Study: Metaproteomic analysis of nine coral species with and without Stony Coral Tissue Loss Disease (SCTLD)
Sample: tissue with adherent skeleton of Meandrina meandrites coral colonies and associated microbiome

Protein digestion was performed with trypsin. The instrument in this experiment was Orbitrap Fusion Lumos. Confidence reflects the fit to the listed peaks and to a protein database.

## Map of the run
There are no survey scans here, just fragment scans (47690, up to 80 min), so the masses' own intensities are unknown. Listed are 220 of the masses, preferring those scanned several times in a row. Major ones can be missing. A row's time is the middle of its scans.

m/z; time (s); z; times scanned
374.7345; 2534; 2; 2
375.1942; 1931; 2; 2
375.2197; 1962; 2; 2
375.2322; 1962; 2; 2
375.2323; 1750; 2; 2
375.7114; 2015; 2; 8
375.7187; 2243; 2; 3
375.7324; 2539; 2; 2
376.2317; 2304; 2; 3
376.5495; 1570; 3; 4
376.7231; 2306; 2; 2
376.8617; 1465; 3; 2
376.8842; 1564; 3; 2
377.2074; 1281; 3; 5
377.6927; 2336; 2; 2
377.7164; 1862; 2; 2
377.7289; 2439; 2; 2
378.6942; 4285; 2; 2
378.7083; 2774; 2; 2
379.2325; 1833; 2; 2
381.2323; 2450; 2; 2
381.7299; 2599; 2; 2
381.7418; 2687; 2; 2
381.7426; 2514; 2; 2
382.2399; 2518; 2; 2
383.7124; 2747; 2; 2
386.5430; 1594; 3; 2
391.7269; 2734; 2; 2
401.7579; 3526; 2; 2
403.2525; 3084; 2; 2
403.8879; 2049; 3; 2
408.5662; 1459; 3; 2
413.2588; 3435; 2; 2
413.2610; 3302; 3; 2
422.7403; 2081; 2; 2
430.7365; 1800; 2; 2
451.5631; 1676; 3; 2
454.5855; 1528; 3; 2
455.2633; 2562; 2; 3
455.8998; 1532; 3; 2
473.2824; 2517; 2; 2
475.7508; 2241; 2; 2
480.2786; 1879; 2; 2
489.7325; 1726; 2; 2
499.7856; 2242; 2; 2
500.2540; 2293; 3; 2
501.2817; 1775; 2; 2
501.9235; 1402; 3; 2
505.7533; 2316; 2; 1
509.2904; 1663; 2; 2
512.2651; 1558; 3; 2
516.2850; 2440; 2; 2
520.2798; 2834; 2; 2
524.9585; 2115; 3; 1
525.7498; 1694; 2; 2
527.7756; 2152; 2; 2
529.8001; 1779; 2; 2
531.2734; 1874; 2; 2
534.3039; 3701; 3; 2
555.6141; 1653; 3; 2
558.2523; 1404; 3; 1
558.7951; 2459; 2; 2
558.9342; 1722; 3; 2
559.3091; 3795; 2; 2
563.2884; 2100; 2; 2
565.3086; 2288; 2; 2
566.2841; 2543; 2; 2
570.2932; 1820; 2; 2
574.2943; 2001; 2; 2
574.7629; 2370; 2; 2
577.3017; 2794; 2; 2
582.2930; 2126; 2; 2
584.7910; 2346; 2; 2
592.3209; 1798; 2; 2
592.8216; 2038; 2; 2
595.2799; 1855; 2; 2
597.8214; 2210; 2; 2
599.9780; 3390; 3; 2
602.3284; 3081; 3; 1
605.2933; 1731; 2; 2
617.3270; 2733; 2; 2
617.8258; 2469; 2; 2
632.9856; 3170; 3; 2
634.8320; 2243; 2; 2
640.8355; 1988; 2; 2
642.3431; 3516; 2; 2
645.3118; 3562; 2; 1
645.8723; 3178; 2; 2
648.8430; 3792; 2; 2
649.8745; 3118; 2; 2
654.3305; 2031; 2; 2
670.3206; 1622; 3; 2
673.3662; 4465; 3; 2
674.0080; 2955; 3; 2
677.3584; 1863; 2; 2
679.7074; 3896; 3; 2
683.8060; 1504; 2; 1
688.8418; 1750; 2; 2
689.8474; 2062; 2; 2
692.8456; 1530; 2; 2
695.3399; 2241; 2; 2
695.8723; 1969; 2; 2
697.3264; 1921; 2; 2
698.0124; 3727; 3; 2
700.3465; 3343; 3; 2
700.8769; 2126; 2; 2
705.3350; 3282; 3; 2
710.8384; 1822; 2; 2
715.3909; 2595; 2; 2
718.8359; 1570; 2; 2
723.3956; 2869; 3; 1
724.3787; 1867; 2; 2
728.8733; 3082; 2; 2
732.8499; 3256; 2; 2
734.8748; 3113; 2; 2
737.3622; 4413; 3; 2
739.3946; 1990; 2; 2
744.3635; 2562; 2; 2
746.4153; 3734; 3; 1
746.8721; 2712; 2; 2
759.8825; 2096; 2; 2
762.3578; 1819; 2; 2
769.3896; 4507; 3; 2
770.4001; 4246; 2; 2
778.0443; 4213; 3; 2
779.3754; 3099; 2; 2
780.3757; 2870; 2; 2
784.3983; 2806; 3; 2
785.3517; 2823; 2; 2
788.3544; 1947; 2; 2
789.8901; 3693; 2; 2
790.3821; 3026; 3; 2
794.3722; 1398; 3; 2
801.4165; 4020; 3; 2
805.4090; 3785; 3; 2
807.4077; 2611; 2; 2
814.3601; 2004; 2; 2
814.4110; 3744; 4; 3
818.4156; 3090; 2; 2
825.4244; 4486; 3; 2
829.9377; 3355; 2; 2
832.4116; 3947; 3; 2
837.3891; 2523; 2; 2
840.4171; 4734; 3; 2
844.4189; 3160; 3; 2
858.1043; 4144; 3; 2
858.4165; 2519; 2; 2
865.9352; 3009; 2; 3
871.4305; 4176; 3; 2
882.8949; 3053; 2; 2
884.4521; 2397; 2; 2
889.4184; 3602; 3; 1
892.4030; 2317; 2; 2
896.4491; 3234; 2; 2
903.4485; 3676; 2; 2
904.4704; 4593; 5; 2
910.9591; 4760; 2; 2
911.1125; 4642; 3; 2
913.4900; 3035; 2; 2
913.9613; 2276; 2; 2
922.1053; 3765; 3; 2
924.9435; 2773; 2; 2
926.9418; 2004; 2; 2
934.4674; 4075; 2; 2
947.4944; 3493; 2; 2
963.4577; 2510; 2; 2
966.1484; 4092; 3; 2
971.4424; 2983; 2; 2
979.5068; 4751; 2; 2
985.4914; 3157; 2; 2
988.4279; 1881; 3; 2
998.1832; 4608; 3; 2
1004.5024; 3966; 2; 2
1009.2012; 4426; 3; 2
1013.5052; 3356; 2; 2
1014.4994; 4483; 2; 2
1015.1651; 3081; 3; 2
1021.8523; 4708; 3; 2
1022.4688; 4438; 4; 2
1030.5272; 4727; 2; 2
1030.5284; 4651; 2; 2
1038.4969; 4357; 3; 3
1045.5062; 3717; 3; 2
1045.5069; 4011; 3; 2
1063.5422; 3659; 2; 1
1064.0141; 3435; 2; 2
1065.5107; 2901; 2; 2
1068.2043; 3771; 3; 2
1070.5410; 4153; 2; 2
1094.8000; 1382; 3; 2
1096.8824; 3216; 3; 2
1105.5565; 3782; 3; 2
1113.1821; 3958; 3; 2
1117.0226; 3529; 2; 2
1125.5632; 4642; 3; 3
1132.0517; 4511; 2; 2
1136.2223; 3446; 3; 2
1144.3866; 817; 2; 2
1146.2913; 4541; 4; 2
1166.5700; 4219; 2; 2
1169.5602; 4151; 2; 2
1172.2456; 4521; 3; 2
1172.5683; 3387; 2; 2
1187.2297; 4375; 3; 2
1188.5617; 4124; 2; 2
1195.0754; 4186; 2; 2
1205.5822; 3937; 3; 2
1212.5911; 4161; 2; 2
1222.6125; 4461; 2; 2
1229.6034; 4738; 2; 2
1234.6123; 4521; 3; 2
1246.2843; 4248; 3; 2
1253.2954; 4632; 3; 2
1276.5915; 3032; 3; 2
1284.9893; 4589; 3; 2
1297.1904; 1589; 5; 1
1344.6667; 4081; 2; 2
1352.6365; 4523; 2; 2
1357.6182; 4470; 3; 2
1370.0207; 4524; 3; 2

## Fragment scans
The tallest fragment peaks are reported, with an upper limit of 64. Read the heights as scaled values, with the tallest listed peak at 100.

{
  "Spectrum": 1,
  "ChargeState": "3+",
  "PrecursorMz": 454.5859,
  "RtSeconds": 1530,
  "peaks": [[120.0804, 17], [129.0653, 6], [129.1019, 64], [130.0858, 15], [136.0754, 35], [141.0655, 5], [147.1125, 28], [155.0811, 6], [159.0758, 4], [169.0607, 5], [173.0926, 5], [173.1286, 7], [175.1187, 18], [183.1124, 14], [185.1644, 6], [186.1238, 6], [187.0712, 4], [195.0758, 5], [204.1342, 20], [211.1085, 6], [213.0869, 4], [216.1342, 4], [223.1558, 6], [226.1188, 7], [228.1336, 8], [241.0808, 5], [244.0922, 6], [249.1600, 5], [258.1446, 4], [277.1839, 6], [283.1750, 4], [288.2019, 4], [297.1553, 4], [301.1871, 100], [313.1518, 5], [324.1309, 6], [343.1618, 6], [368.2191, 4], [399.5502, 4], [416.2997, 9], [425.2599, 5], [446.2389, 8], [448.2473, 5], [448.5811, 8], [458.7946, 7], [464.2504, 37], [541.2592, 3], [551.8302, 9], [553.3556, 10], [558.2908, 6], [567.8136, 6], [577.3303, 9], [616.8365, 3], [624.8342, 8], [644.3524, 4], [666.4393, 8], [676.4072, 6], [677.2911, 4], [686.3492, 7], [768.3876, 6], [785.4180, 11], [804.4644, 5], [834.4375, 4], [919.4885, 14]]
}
Annotated peaks: y1 +K = 147.1125 | y2 +G = 204.1342 | y3 +P = 301.1871 | y4 +Y = 464.2504 | y5 +I = 577.3303 | y6 +V = 676.4072 | y7 +Q = 804.4644 | y8 +D = 919.4885 | y10^2 +SK = 567.8136 | y11^2 +N = 624.8342 | b2 +LN = 228.1336 | b5 +SKD = 558.2908 | b6 +Q = 686.3492 | b7 +V = 785.4180 | y1-18 = 129.1019 | y1-17 = 130.0858 | y2-18 = 186.1238 | y3-18 = 283.1750 | y4-18 = 446.2389 | b2-17 = 211.1085 | b3-18 = 297.1553 | b5-17 = 541.2592 | b7-17 = 768.3876 | parent-18^3 = 448.5811 | int PG = 155.0811 | int SK = 216.1342 | int DQ = 244.0922 | int DQV = 343.1618 | immonium Y = 136.0754
Peptide: LNSKDQVIYPGK [very strong, 99%]

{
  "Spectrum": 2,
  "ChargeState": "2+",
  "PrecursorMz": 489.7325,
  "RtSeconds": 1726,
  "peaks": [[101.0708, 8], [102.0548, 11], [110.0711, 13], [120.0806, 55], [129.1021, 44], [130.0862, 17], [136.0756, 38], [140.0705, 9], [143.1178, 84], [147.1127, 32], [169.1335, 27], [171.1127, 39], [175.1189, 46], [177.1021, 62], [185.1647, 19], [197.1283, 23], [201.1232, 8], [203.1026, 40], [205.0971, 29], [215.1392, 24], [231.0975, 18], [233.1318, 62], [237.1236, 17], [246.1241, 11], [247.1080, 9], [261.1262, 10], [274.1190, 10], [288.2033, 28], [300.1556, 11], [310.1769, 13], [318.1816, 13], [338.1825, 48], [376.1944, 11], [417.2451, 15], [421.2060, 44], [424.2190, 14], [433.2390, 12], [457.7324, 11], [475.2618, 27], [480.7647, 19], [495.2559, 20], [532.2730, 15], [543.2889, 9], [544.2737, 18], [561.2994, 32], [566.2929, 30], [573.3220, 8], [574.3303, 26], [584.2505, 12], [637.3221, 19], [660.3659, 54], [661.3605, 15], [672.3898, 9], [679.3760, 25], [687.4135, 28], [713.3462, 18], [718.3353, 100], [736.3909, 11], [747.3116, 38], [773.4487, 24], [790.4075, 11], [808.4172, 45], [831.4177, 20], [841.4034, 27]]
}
Annotated peaks: y1 +R = 175.1189 | y2 +L = 288.2033 | y3 +E = 417.2451 | y4 +D = 532.2730 | y6 +GE = 718.3353 | y7 +L = 831.4177 | b2 +M(ox)L = 261.1262 | b2-64 = 197.1283 | a2 = 233.1318 | parent-64^2 = 457.7324 | immonium E = 102.0548
Peptide: M(ox)LGEDELR [very strong, 99%]
Probable second peptide in the scan: AVELAANYK [z=2] - y1 = 147.1127 | b2 = 171.1127 | b3 = 300.1556 | y2 = 310.1769 | y3 = 424.2190 | y4 = 495.2559 | y5 = 566.2929 | y6 = 679.3760 | y7 = 808.4172

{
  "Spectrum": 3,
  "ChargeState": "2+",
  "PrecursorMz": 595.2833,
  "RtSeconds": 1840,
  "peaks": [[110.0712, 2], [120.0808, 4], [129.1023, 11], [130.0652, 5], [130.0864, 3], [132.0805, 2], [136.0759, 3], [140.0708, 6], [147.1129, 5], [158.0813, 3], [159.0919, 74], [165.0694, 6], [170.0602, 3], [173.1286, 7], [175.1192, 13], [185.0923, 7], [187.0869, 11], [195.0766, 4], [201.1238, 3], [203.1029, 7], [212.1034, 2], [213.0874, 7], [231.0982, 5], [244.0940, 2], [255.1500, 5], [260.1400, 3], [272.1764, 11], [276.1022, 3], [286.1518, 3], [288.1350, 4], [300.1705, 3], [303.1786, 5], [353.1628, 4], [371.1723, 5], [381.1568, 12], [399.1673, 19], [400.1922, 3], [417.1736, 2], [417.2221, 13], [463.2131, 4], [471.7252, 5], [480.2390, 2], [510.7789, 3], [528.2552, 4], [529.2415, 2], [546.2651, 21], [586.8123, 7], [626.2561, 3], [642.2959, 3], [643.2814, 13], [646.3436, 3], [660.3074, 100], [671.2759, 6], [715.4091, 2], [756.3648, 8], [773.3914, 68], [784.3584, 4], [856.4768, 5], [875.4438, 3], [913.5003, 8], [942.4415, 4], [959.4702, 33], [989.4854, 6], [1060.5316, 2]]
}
Annotated peaks: y1 +R = 175.1192 | y2 +Q = 303.1786 | y3 +N = 417.2221 | y4 +E = 546.2651 | y5 +N = 660.3074 | y6 +L = 773.3914 | y7 +W = 959.4702 | y7^2 = 480.2390 | b2 +ET = 231.0982 | b3 +W = 417.1736 | y2-17 = 286.1518 | y3-17 = 400.1922 | y4-18 = 528.2552 | y4-17 = 529.2415 | y5-18 = 642.2959 | y5-17 = 643.2814 | y6-17 = 756.3648 | y7-17 = 942.4415 | y7-17^2 = 471.7252 | b2-18 = 213.0874 | b3-18 = 399.1673 | a2 = 203.1029 | int NE = 244.0940 | int TW-28 = 260.1400 | int WL-28 = 272.1764 | int TW = 288.1350 | int WL = 300.1705 | immonium W = 159.0919
Peptide: ETWLNENQR [very strong, 99%]

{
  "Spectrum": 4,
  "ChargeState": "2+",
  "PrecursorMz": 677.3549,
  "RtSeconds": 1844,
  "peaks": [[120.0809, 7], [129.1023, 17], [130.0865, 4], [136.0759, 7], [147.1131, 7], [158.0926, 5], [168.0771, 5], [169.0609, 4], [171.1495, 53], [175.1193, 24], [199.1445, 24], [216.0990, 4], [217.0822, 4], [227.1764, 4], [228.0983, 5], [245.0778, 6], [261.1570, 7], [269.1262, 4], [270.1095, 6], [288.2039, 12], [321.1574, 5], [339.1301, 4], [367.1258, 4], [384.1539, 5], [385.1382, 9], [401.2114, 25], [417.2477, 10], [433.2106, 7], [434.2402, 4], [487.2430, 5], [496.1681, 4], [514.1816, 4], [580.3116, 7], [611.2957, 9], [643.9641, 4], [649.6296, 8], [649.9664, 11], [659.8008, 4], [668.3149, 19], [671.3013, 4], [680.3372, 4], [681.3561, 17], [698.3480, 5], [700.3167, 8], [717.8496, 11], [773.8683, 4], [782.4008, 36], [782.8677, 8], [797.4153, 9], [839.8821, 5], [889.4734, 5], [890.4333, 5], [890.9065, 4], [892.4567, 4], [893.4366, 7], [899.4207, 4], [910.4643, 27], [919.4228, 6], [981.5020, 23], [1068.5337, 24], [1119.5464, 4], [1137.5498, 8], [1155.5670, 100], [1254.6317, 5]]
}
Annotated peaks: y1 +R = 175.1193 | y2 +L = 288.2039 | y3 +E = 417.2477 | y4 +Y = 580.3116 | y5 +T = 681.3561 | y6 +T = 782.4008 | y7 +Q = 910.4643 | y8 +A = 981.5020 | y9 +S = 1068.5337 | y10 +S = 1155.5670 | y11 +V = 1254.6317 | b2 +VV = 199.1445 | y1-17 = 158.0926 | y7-18 = 892.4567 | y7-17 = 893.4366 | y10-18 = 1137.5498 | a2 = 171.1495 | immonium Y = 136.0759
Peptide: VVSSAQTTYELR [very strong, 99%]

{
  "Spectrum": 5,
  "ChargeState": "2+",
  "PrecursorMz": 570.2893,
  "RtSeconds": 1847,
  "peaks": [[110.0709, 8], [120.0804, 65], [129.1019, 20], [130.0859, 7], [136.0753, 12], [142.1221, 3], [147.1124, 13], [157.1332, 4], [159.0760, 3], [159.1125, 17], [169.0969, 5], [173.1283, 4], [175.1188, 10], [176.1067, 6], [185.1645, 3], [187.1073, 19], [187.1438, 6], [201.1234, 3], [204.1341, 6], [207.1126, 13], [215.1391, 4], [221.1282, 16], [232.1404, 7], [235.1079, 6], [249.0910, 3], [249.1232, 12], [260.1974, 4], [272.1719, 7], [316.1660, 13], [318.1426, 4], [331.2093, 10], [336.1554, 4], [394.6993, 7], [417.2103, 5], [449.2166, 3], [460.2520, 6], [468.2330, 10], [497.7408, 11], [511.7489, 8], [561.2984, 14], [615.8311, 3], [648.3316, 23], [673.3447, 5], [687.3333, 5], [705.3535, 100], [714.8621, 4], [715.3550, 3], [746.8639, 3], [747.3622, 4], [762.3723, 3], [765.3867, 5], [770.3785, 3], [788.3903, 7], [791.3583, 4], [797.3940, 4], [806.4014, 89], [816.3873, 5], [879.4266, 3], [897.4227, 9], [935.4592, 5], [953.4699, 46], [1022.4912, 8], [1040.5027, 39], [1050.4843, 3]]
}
Annotated peaks: y1 +R = 175.1188 | y2 +G = 232.1404 | y3 +V = 331.2093 | y4 +E = 460.2520 | y5 +T = 561.2984 | y6 +S = 648.3316 | y7 +G = 705.3535 | y8 +T = 806.4014 | y9 +F = 953.4699 | y10 +S = 1040.5027 | b2 +VS = 187.1073 | y8-18 = 788.3903 | y8-18^2 = 394.6993 | y9-18 = 935.4592 | y9-18^2 = 468.2330 | y10-18 = 1022.4912 | y10-18^2 = 511.7489 | b2-18 = 169.0969 | b3-18 = 316.1660 | b4-18 = 417.2103 | b8-18 = 791.3583 | a2 = 159.1125 | int TG = 159.0760 | int SF-28 = 207.1126 | int FT-28 = 221.1282 | int SF = 235.1079 | int FT = 249.1232 | int SFT-18 = 318.1426 | int SFT = 336.1554 | immonium F = 120.0804
Peptide: VSFTGSTEVGR [very strong, 99%]

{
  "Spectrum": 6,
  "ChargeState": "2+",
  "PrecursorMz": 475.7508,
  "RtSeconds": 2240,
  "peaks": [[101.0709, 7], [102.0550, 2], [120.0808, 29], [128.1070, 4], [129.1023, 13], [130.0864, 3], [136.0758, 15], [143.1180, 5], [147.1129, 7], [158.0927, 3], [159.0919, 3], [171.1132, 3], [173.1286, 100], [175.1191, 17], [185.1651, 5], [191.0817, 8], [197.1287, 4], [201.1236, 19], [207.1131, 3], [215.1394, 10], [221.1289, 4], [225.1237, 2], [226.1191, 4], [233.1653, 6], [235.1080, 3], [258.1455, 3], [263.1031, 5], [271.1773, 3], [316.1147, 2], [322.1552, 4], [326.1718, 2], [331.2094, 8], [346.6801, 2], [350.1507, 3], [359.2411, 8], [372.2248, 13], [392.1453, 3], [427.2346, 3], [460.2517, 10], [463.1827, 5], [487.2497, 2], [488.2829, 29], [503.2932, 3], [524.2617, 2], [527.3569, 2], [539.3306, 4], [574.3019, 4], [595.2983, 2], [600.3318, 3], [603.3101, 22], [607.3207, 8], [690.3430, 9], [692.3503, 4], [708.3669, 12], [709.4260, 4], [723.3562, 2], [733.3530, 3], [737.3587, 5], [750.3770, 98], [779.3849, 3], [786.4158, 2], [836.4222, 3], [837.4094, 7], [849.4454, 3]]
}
Annotated peaks: y1 +R = 175.1191 | y3 +AI = 359.2411 | y4 +E = 488.2829 | y5 +D = 603.3101 | y6 +F = 750.3770 | y7 +V = 849.4454 | b2 +TV = 201.1236 | y1-17 = 158.0927 | y2-17 = 271.1773 | y6-17 = 733.3530 | a2 = 173.1286 | int FD-28 = 235.1080 | int FD = 263.1031 | int DEA = 316.1147 | int FDE = 392.1453 | int FDEA = 463.1827 | immonium E = 102.0550 | immonium F = 120.0808
Peptide: TVFDEAIR [very strong, 99%]

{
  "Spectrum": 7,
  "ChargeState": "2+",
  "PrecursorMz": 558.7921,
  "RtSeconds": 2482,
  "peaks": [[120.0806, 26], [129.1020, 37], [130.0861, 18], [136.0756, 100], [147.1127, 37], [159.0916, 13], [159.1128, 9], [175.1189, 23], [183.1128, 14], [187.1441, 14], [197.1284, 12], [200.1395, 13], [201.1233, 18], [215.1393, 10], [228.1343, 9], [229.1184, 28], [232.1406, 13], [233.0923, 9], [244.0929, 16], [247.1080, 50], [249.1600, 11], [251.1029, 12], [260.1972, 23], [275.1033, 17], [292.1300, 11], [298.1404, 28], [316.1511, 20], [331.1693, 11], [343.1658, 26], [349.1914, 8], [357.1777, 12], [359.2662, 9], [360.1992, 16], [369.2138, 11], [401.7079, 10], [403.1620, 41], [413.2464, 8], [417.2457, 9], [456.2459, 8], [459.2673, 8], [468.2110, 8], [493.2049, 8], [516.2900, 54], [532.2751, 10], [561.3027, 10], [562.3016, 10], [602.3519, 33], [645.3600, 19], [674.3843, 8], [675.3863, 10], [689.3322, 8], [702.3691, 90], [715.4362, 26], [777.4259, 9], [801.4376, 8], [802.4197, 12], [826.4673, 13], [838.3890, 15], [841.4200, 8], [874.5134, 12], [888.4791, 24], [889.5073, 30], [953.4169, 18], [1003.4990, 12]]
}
Annotated peaks: y1 +R = 175.1189 | y2 +G = 232.1406 | y4 +AG = 360.1992 | y5 +V = 459.2673 | y6 +G = 516.2900 | y7 +W = 702.3691 | y8 +V = 801.4376 | y10 +DS = 1003.4990 | b2 +LD = 229.1184 | b3 +S = 316.1511 | b3-18 = 298.1404 | a2 = 201.1233 | int GVA = 228.1343 | immonium W = 159.0916
Peptide: LDSVWGVAGGR [very strong, 99%]

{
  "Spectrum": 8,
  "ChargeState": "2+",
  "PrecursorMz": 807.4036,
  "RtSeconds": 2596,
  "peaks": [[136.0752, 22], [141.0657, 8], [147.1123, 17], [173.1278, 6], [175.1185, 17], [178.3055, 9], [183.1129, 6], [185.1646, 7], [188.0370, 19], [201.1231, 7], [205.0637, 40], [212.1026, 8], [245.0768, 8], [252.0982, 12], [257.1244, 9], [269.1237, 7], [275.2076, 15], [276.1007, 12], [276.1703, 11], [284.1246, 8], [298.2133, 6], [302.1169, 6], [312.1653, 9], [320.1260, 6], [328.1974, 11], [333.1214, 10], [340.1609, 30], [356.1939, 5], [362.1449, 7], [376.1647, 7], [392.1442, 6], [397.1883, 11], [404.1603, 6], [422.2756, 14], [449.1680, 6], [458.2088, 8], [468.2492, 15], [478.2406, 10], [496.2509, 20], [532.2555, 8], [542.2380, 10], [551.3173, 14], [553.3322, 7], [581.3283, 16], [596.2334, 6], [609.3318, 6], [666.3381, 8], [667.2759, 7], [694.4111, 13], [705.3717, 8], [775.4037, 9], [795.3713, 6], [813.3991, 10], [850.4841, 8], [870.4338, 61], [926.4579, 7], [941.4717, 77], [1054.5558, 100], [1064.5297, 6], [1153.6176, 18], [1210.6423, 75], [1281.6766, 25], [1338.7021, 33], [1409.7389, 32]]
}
Annotated peaks: y1 +K = 147.1123 | y2 +K = 275.2076 | y3 +F = 422.2756 | y4 +E = 551.3173 | y5 +D = 666.3381 | y7 +GF = 870.4338 | y8 +A = 941.4717 | y9 +L = 1054.5558 | y10 +V = 1153.6176 | y11 +G = 1210.6423 | y12 +A = 1281.6766 | y13 +G = 1338.7021 | y14 +A = 1409.7389 | y14^2 = 705.3717 | b2 +GM(ox) = 205.0637 | b3 +A = 276.1007 | b4 +G = 333.1214 | b5 +A = 404.1603 | b2-64 = 141.0657 | b3-64 = 212.1026 | b4-64 = 269.1237 | b5-64 = 340.1609 | b7-64 = 496.2509 | b7-18 = 542.2380 | b8-64 = 609.3318 | a5 = 376.1647 | parent-64^2 = 775.4037 | int DE = 245.0768 | int AGAG = 257.1244 | int FK = 276.1703 | int GFD = 320.1260 | int FDE = 392.1442 | int GFDE = 449.1680
Peptide: GM(ox)AGAGVLAGFDEFKK [very strong, 99%]

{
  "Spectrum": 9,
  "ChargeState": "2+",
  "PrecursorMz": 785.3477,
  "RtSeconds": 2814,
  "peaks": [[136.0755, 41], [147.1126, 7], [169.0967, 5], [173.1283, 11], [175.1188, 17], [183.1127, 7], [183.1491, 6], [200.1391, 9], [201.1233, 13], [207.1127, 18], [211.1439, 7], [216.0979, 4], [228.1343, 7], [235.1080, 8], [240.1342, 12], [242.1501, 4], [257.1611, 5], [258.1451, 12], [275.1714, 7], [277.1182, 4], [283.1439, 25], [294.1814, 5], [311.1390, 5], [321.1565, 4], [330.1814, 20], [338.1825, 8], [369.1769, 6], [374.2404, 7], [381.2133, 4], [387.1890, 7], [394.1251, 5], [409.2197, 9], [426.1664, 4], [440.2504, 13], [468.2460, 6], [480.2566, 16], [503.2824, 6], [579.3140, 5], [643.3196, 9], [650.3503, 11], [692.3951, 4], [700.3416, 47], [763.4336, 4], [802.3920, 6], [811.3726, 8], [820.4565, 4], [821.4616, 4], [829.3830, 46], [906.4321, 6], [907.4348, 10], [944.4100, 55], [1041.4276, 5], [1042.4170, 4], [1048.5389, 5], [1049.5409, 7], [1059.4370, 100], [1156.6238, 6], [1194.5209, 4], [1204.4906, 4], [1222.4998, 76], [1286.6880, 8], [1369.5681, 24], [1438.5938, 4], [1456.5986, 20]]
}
Annotated peaks: y1 +R = 175.1188 | y2 +Y = 338.1825 | y3 +A = 409.2197 | y4 +A = 480.2566 | y5 +Y = 643.3196 | y6 +G = 700.3416 | y7 +E = 829.3830 | y8 +D = 944.4100 | y9 +D = 1059.4370 | y10 +Y = 1222.4998 | y11 +F = 1369.5681 | y12 +S = 1456.5986 | b2 +LS = 201.1233 | y2-17 = 321.1565 | y7-18 = 811.3726 | y9-18 = 1041.4276 | y9-17 = 1042.4170 | y10-18 = 1204.4906 | y12-18 = 1438.5938 | b2-18 = 183.1127 | b3-18 = 330.1814 | a2 = 173.1283 | int SF-28 = 207.1127 | int SF = 235.1080 | int FY-28 = 283.1439 | int FY = 311.1390 | int YDD = 394.1251 | int FYD = 426.1664 | immonium Y = 136.0755
Peptide: LSFYDDEGYAAYR [very strong, 99%]

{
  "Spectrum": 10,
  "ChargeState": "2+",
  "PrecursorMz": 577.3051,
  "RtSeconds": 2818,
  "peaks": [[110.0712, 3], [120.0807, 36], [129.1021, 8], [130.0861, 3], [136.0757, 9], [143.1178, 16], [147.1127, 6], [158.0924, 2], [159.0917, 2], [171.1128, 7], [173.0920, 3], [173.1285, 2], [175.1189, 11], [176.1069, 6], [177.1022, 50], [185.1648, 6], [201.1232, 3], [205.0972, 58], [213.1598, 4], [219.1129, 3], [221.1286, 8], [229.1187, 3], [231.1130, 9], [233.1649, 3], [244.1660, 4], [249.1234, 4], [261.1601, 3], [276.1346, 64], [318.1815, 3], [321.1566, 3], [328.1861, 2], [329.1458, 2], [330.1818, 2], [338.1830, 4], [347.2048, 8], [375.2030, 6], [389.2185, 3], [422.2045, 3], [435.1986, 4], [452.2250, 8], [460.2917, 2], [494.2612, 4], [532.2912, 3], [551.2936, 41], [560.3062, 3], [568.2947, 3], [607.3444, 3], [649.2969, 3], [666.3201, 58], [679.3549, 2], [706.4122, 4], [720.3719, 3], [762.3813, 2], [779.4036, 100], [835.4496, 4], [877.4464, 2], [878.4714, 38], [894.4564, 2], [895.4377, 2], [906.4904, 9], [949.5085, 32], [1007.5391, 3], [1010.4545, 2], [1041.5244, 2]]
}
Annotated peaks: y1 +R = 175.1189 | y2 +Y = 338.1830 | y3 +N = 452.2250 | y4 +V = 551.2936 | y5 +D = 666.3201 | y6 +L = 779.4036 | y7 +V = 878.4714 | y8 +A = 949.5085 | b2 +GF = 205.0972 | b3 +A = 276.1346 | b4 +V = 375.2030 | y1-17 = 158.0924 | y2-17 = 321.1566 | y3-17 = 435.1986 | y5-17 = 649.2969 | y6-17 = 762.3813 | a2 = 177.1022 | a4 = 347.2048 | parent-18^2 = 568.2947 | int AV-28 = 143.1178 | int AV = 171.1128 | int VL-28 = 185.1648 | int LD-28 = 201.1232 | int VL = 213.1598 | int FA = 219.1129 | int LD = 229.1187 | int FAV = 318.1815 | int VLD = 328.1861 | int DVN = 329.1458 | immonium F = 120.0807 | immonium Y = 136.0757
Peptide: GFAVLDVNYR [very strong, 99%]

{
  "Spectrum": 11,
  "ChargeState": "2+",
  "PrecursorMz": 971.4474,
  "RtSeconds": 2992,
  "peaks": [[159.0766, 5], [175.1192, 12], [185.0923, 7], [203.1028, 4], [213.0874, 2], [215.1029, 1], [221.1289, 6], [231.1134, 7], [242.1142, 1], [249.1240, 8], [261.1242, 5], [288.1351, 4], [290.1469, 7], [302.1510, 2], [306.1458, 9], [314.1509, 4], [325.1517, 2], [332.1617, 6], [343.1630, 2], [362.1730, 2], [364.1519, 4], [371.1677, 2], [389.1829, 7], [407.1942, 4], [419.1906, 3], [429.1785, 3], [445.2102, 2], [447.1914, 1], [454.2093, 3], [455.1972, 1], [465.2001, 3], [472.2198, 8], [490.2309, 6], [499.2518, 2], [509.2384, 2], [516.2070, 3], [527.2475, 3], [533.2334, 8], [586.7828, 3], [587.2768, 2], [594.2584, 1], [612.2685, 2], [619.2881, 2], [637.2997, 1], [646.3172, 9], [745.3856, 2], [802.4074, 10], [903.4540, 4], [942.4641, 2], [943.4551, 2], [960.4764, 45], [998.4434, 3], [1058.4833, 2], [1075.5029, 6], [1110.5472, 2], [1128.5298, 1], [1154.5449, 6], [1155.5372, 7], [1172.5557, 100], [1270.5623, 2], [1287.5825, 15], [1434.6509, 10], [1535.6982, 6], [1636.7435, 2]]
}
Annotated peaks: y1 +R = 175.1192 | y2 +D = 290.1469 | y3 +E = 419.1906 | y4 +N = 533.2334 | y5 +I = 646.3172 | y8 +SGI = 903.4540 | y9 +G = 960.4764 | y10 +D = 1075.5029 | y11 +P = 1172.5557 | y11^2 = 586.7828 | y12 +D = 1287.5825 | y13 +F = 1434.6509 | y14 +T = 1535.6982 | y15 +T = 1636.7435 | b2 +SA = 159.0766 | b3 +F = 306.1458 | b4 +T = 407.1942 | y4-17 = 516.2070 | y9-18 = 942.4641 | y9-17 = 943.4551 | y10-17 = 1058.4833 | y11-18 = 1154.5449 | y11-17 = 1155.5372 | y12-17 = 1270.5623 | b3-18 = 288.1351 | b4-18 = 389.1829 | b5-18 = 490.2309 | b6-18 = 637.2997 | int DP-28 = 185.0923 | int TT = 203.1028 | int DP = 213.0874 | int FT-28 = 221.1289 | int FT-18 = 231.1134 | int FT = 249.1240 | int TFD = 364.1519 | int TTFD = 465.2001 | int PDGSGI = 527.2475
Peptide: SAFTTFDPDGSGIINEDR [very strong, 99%]

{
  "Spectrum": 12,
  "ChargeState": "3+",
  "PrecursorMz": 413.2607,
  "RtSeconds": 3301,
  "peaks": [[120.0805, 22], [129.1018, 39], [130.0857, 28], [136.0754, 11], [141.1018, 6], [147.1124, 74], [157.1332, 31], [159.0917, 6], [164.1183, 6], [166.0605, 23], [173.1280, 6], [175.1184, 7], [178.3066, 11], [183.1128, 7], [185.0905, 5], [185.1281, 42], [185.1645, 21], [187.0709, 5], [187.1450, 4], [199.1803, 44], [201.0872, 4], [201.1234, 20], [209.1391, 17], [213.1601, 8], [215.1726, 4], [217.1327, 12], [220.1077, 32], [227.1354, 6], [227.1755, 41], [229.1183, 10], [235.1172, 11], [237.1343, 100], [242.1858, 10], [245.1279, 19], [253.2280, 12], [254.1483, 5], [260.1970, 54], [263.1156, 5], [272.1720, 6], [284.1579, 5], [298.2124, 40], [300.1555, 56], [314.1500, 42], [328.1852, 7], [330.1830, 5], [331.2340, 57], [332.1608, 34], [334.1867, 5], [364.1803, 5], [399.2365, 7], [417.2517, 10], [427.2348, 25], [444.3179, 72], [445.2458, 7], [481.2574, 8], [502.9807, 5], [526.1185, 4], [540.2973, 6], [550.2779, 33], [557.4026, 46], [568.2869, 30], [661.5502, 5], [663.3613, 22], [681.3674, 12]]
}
Annotated peaks: y1 +K = 147.1124 | y2 +L = 260.1970 | y3 +A = 331.2340 | y4 +L = 444.3179 | y5 +L = 557.4026 | b2 +VH = 237.1343 | b3 +P = 334.1867 | b4 +F = 481.2574 | b5 +S = 568.2869 | b6 +I = 681.3674 | y1-18 = 129.1018 | y1-17 = 130.0857 | y2-18 = 242.1858 | b5-18 = 550.2779 | b6-18 = 663.3613 | a2 = 209.1391 | int LA-28 = 157.1332 | int SI-28 = 173.1280 | int SI-18 = 183.1128 | int LA = 185.1281 | int IL-28 = 199.1803 | int SI = 201.1234 | int PF-28 = 217.1327 | int IL = 227.1755 | int HP = 235.1172 | int PF = 245.1279 | int LLA = 298.2124 | int PFS-18 = 314.1500 | int PFS = 332.1608 | int PFSI = 445.2458 | immonium F = 120.0805
Peptide: VHPFSILLALK [very strong, 99%]

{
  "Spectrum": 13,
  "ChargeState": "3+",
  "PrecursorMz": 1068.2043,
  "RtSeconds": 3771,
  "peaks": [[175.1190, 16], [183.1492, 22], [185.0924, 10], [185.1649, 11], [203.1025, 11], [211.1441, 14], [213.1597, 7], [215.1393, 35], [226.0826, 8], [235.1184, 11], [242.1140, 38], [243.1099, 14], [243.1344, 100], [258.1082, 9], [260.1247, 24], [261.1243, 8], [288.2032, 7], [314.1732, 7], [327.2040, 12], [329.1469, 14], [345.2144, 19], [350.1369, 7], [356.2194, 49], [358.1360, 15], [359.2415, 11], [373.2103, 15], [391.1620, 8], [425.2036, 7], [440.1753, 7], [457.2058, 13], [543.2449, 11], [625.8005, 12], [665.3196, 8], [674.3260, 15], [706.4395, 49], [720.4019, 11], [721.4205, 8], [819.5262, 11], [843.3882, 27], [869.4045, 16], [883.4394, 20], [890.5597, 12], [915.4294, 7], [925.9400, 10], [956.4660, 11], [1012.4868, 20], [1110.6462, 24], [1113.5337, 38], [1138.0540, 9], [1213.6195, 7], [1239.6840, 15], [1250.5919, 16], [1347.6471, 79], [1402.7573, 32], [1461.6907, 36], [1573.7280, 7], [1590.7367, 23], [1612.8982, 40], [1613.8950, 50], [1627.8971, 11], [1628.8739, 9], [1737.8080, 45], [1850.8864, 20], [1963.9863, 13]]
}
Annotated peaks: y1 +R = 175.1190 | y2 +L = 288.2032 | y3 +A = 359.2415 | y7 = 883.4394 | y8 +E = 1012.4868 | y9 +T = 1113.5337 | y10 +H = 1250.5919 | y10^2 = 625.8005 | y11 +P = 1347.6471 | y11^2 = 674.3260 | y12 +N = 1461.6907 | y13 +E = 1590.7367 | y14 +F = 1737.8080 | y14^2 = 869.4045 | y15 +I = 1850.8864 | y15^2 = 925.9400 | y16 +L = 1963.9863 | b2 +LE = 243.1344 | b3 +L = 356.2194 | y11-18^2 = 665.3196 | y13-17 = 1573.7280 | y19-17^2 = 1138.0540 | a2 = 215.1393 | int LV-28 = 185.1649 | int LV = 213.1597 | int PH = 235.1184 | int NQ = 243.1099 | int QE = 258.1082 | int EAL = 314.1732 | int LVN = 327.2040 | int QEA = 329.1469 | int NQD = 358.1360 | int FEN = 391.1620 | int VNQD = 457.2058
Peptide: LELVNQDVQEALIFENPHTEYTMEALR [strong, 90%]

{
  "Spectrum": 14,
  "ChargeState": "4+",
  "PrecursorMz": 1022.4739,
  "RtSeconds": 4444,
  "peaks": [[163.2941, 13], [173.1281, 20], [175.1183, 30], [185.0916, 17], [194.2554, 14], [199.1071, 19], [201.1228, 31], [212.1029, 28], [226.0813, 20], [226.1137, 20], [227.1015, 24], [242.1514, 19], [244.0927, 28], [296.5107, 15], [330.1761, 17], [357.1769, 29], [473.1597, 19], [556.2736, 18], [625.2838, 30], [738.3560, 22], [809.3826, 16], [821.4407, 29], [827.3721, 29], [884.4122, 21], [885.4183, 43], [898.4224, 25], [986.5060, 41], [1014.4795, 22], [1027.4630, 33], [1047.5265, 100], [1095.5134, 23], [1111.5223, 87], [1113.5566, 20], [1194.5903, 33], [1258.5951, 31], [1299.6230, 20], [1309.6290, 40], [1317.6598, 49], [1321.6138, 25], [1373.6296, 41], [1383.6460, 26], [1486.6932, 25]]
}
Annotated peaks: y1 +R = 175.1183 | y5 = 625.2838 | y6 +L = 738.3560 | y7 +F = 885.4183 | y8 +E = 1014.4795 | y9 +P = 1111.5223 | y9^2 = 556.2736 | y10 +F = 1258.5951 | y11 +D = 1373.6296 | b2 +SL = 201.1228 | b9 = 898.4224 | b10 +E = 1027.4630 | b8-18 = 809.3826 | a2 = 173.1281 | int NEI = 357.1769
Peptide: SLGQNPTEAELQGM(ox)VNEIDKDGNGTVDFPEFLTMMSR [moderate, 80%]; else SLGQNPTEAELQDMINEVDADGNGTIDFPEFLTM(ox)MAR isolated at M+1 [very weak, 10%]

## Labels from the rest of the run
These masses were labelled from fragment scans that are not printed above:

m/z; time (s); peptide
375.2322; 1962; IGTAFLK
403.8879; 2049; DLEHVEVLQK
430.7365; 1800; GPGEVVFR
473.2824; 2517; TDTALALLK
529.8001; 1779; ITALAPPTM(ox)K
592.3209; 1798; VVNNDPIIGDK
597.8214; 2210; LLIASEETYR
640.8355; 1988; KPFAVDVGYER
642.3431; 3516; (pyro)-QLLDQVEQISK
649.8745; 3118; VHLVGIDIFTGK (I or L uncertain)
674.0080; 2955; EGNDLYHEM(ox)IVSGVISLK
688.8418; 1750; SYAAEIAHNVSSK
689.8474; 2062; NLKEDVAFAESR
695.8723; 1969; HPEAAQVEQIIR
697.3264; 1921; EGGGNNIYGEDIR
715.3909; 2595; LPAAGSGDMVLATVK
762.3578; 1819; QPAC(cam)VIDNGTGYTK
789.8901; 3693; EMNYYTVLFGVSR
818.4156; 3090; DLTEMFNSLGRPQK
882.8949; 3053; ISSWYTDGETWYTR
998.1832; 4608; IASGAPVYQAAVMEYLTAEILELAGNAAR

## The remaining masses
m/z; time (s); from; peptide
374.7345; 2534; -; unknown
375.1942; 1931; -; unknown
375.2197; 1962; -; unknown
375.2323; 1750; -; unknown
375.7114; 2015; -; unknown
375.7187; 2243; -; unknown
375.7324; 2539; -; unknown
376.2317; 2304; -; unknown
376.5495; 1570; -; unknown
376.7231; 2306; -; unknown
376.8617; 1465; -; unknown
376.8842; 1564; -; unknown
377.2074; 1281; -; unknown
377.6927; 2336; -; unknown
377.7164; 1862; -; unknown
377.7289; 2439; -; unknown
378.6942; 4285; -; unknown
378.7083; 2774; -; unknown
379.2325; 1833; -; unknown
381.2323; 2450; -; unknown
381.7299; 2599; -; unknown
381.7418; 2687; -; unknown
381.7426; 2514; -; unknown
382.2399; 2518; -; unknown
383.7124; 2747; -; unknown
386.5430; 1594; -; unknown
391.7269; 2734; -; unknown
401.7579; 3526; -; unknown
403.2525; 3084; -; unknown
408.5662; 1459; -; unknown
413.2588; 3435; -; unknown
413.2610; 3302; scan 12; VHPFSILLALK
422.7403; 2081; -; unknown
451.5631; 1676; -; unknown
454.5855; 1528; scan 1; LNSKDQVIYPGK
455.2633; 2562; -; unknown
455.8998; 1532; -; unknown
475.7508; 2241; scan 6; TVFDEAIR
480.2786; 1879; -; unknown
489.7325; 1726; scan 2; M(ox)LGEDELR
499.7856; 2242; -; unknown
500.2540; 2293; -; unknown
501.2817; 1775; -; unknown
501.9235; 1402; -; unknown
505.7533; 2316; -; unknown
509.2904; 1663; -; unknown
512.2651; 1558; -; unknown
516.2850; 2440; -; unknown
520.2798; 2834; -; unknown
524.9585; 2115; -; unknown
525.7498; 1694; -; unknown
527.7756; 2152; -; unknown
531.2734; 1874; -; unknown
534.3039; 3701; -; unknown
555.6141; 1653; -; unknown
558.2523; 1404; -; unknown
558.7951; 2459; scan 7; LDSVWGVAGGR
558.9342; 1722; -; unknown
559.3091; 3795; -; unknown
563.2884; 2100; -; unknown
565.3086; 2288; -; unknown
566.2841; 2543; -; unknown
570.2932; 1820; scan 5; VSFTGSTEVGR
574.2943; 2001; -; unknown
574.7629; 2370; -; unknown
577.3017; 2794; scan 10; GFAVLDVNYR
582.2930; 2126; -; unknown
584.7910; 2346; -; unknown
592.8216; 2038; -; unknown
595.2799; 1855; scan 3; ETWLNENQR
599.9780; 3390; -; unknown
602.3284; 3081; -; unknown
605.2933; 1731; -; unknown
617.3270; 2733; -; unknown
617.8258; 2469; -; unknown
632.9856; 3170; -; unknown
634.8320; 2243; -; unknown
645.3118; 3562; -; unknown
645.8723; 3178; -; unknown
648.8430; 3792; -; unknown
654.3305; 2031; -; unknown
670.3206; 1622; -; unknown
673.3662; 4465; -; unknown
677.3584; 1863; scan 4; VVSSAQTTYELR
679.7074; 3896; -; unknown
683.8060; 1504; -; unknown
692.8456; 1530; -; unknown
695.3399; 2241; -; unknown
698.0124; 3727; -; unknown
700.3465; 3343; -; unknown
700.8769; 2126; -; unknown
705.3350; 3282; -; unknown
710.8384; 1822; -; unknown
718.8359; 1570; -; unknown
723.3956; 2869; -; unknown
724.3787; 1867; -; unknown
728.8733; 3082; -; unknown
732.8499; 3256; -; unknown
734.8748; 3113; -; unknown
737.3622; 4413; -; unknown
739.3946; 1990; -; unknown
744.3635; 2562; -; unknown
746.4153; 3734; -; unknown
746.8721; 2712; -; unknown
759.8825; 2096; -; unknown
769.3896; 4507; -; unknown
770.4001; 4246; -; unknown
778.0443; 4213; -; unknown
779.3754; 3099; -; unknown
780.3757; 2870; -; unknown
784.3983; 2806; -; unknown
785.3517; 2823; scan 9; LSFYDDEGYAAYR
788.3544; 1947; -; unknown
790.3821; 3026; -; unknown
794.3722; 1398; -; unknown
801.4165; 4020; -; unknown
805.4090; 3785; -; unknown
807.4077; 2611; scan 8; GM(ox)AGAGVLAGFDEFKK
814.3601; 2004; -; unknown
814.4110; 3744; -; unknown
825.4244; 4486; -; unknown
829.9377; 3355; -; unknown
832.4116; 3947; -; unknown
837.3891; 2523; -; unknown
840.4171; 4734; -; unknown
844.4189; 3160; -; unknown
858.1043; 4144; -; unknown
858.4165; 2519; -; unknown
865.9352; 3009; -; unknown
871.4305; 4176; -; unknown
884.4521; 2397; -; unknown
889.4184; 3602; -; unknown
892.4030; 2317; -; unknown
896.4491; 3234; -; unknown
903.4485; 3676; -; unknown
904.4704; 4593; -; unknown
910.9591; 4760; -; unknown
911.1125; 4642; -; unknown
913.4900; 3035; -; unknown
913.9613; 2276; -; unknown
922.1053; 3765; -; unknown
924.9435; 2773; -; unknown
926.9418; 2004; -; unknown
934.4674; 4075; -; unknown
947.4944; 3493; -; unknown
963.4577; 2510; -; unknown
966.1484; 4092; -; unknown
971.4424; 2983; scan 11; SAFTTFDPDGSGIINEDR
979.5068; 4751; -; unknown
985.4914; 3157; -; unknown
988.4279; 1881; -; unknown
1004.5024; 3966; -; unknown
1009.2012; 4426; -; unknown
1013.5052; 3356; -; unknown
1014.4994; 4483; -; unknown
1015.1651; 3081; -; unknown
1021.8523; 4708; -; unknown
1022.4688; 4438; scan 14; SLGQNPTEAELQGM(ox)VNEIDKDGNGTVDFPEFLTMMSR (uncertain)
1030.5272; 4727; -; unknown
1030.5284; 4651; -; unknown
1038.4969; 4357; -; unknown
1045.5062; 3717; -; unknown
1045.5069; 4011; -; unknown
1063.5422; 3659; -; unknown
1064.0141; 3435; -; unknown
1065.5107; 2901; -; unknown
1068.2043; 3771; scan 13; LELVNQDVQEALIFENPHTEYTMEALR
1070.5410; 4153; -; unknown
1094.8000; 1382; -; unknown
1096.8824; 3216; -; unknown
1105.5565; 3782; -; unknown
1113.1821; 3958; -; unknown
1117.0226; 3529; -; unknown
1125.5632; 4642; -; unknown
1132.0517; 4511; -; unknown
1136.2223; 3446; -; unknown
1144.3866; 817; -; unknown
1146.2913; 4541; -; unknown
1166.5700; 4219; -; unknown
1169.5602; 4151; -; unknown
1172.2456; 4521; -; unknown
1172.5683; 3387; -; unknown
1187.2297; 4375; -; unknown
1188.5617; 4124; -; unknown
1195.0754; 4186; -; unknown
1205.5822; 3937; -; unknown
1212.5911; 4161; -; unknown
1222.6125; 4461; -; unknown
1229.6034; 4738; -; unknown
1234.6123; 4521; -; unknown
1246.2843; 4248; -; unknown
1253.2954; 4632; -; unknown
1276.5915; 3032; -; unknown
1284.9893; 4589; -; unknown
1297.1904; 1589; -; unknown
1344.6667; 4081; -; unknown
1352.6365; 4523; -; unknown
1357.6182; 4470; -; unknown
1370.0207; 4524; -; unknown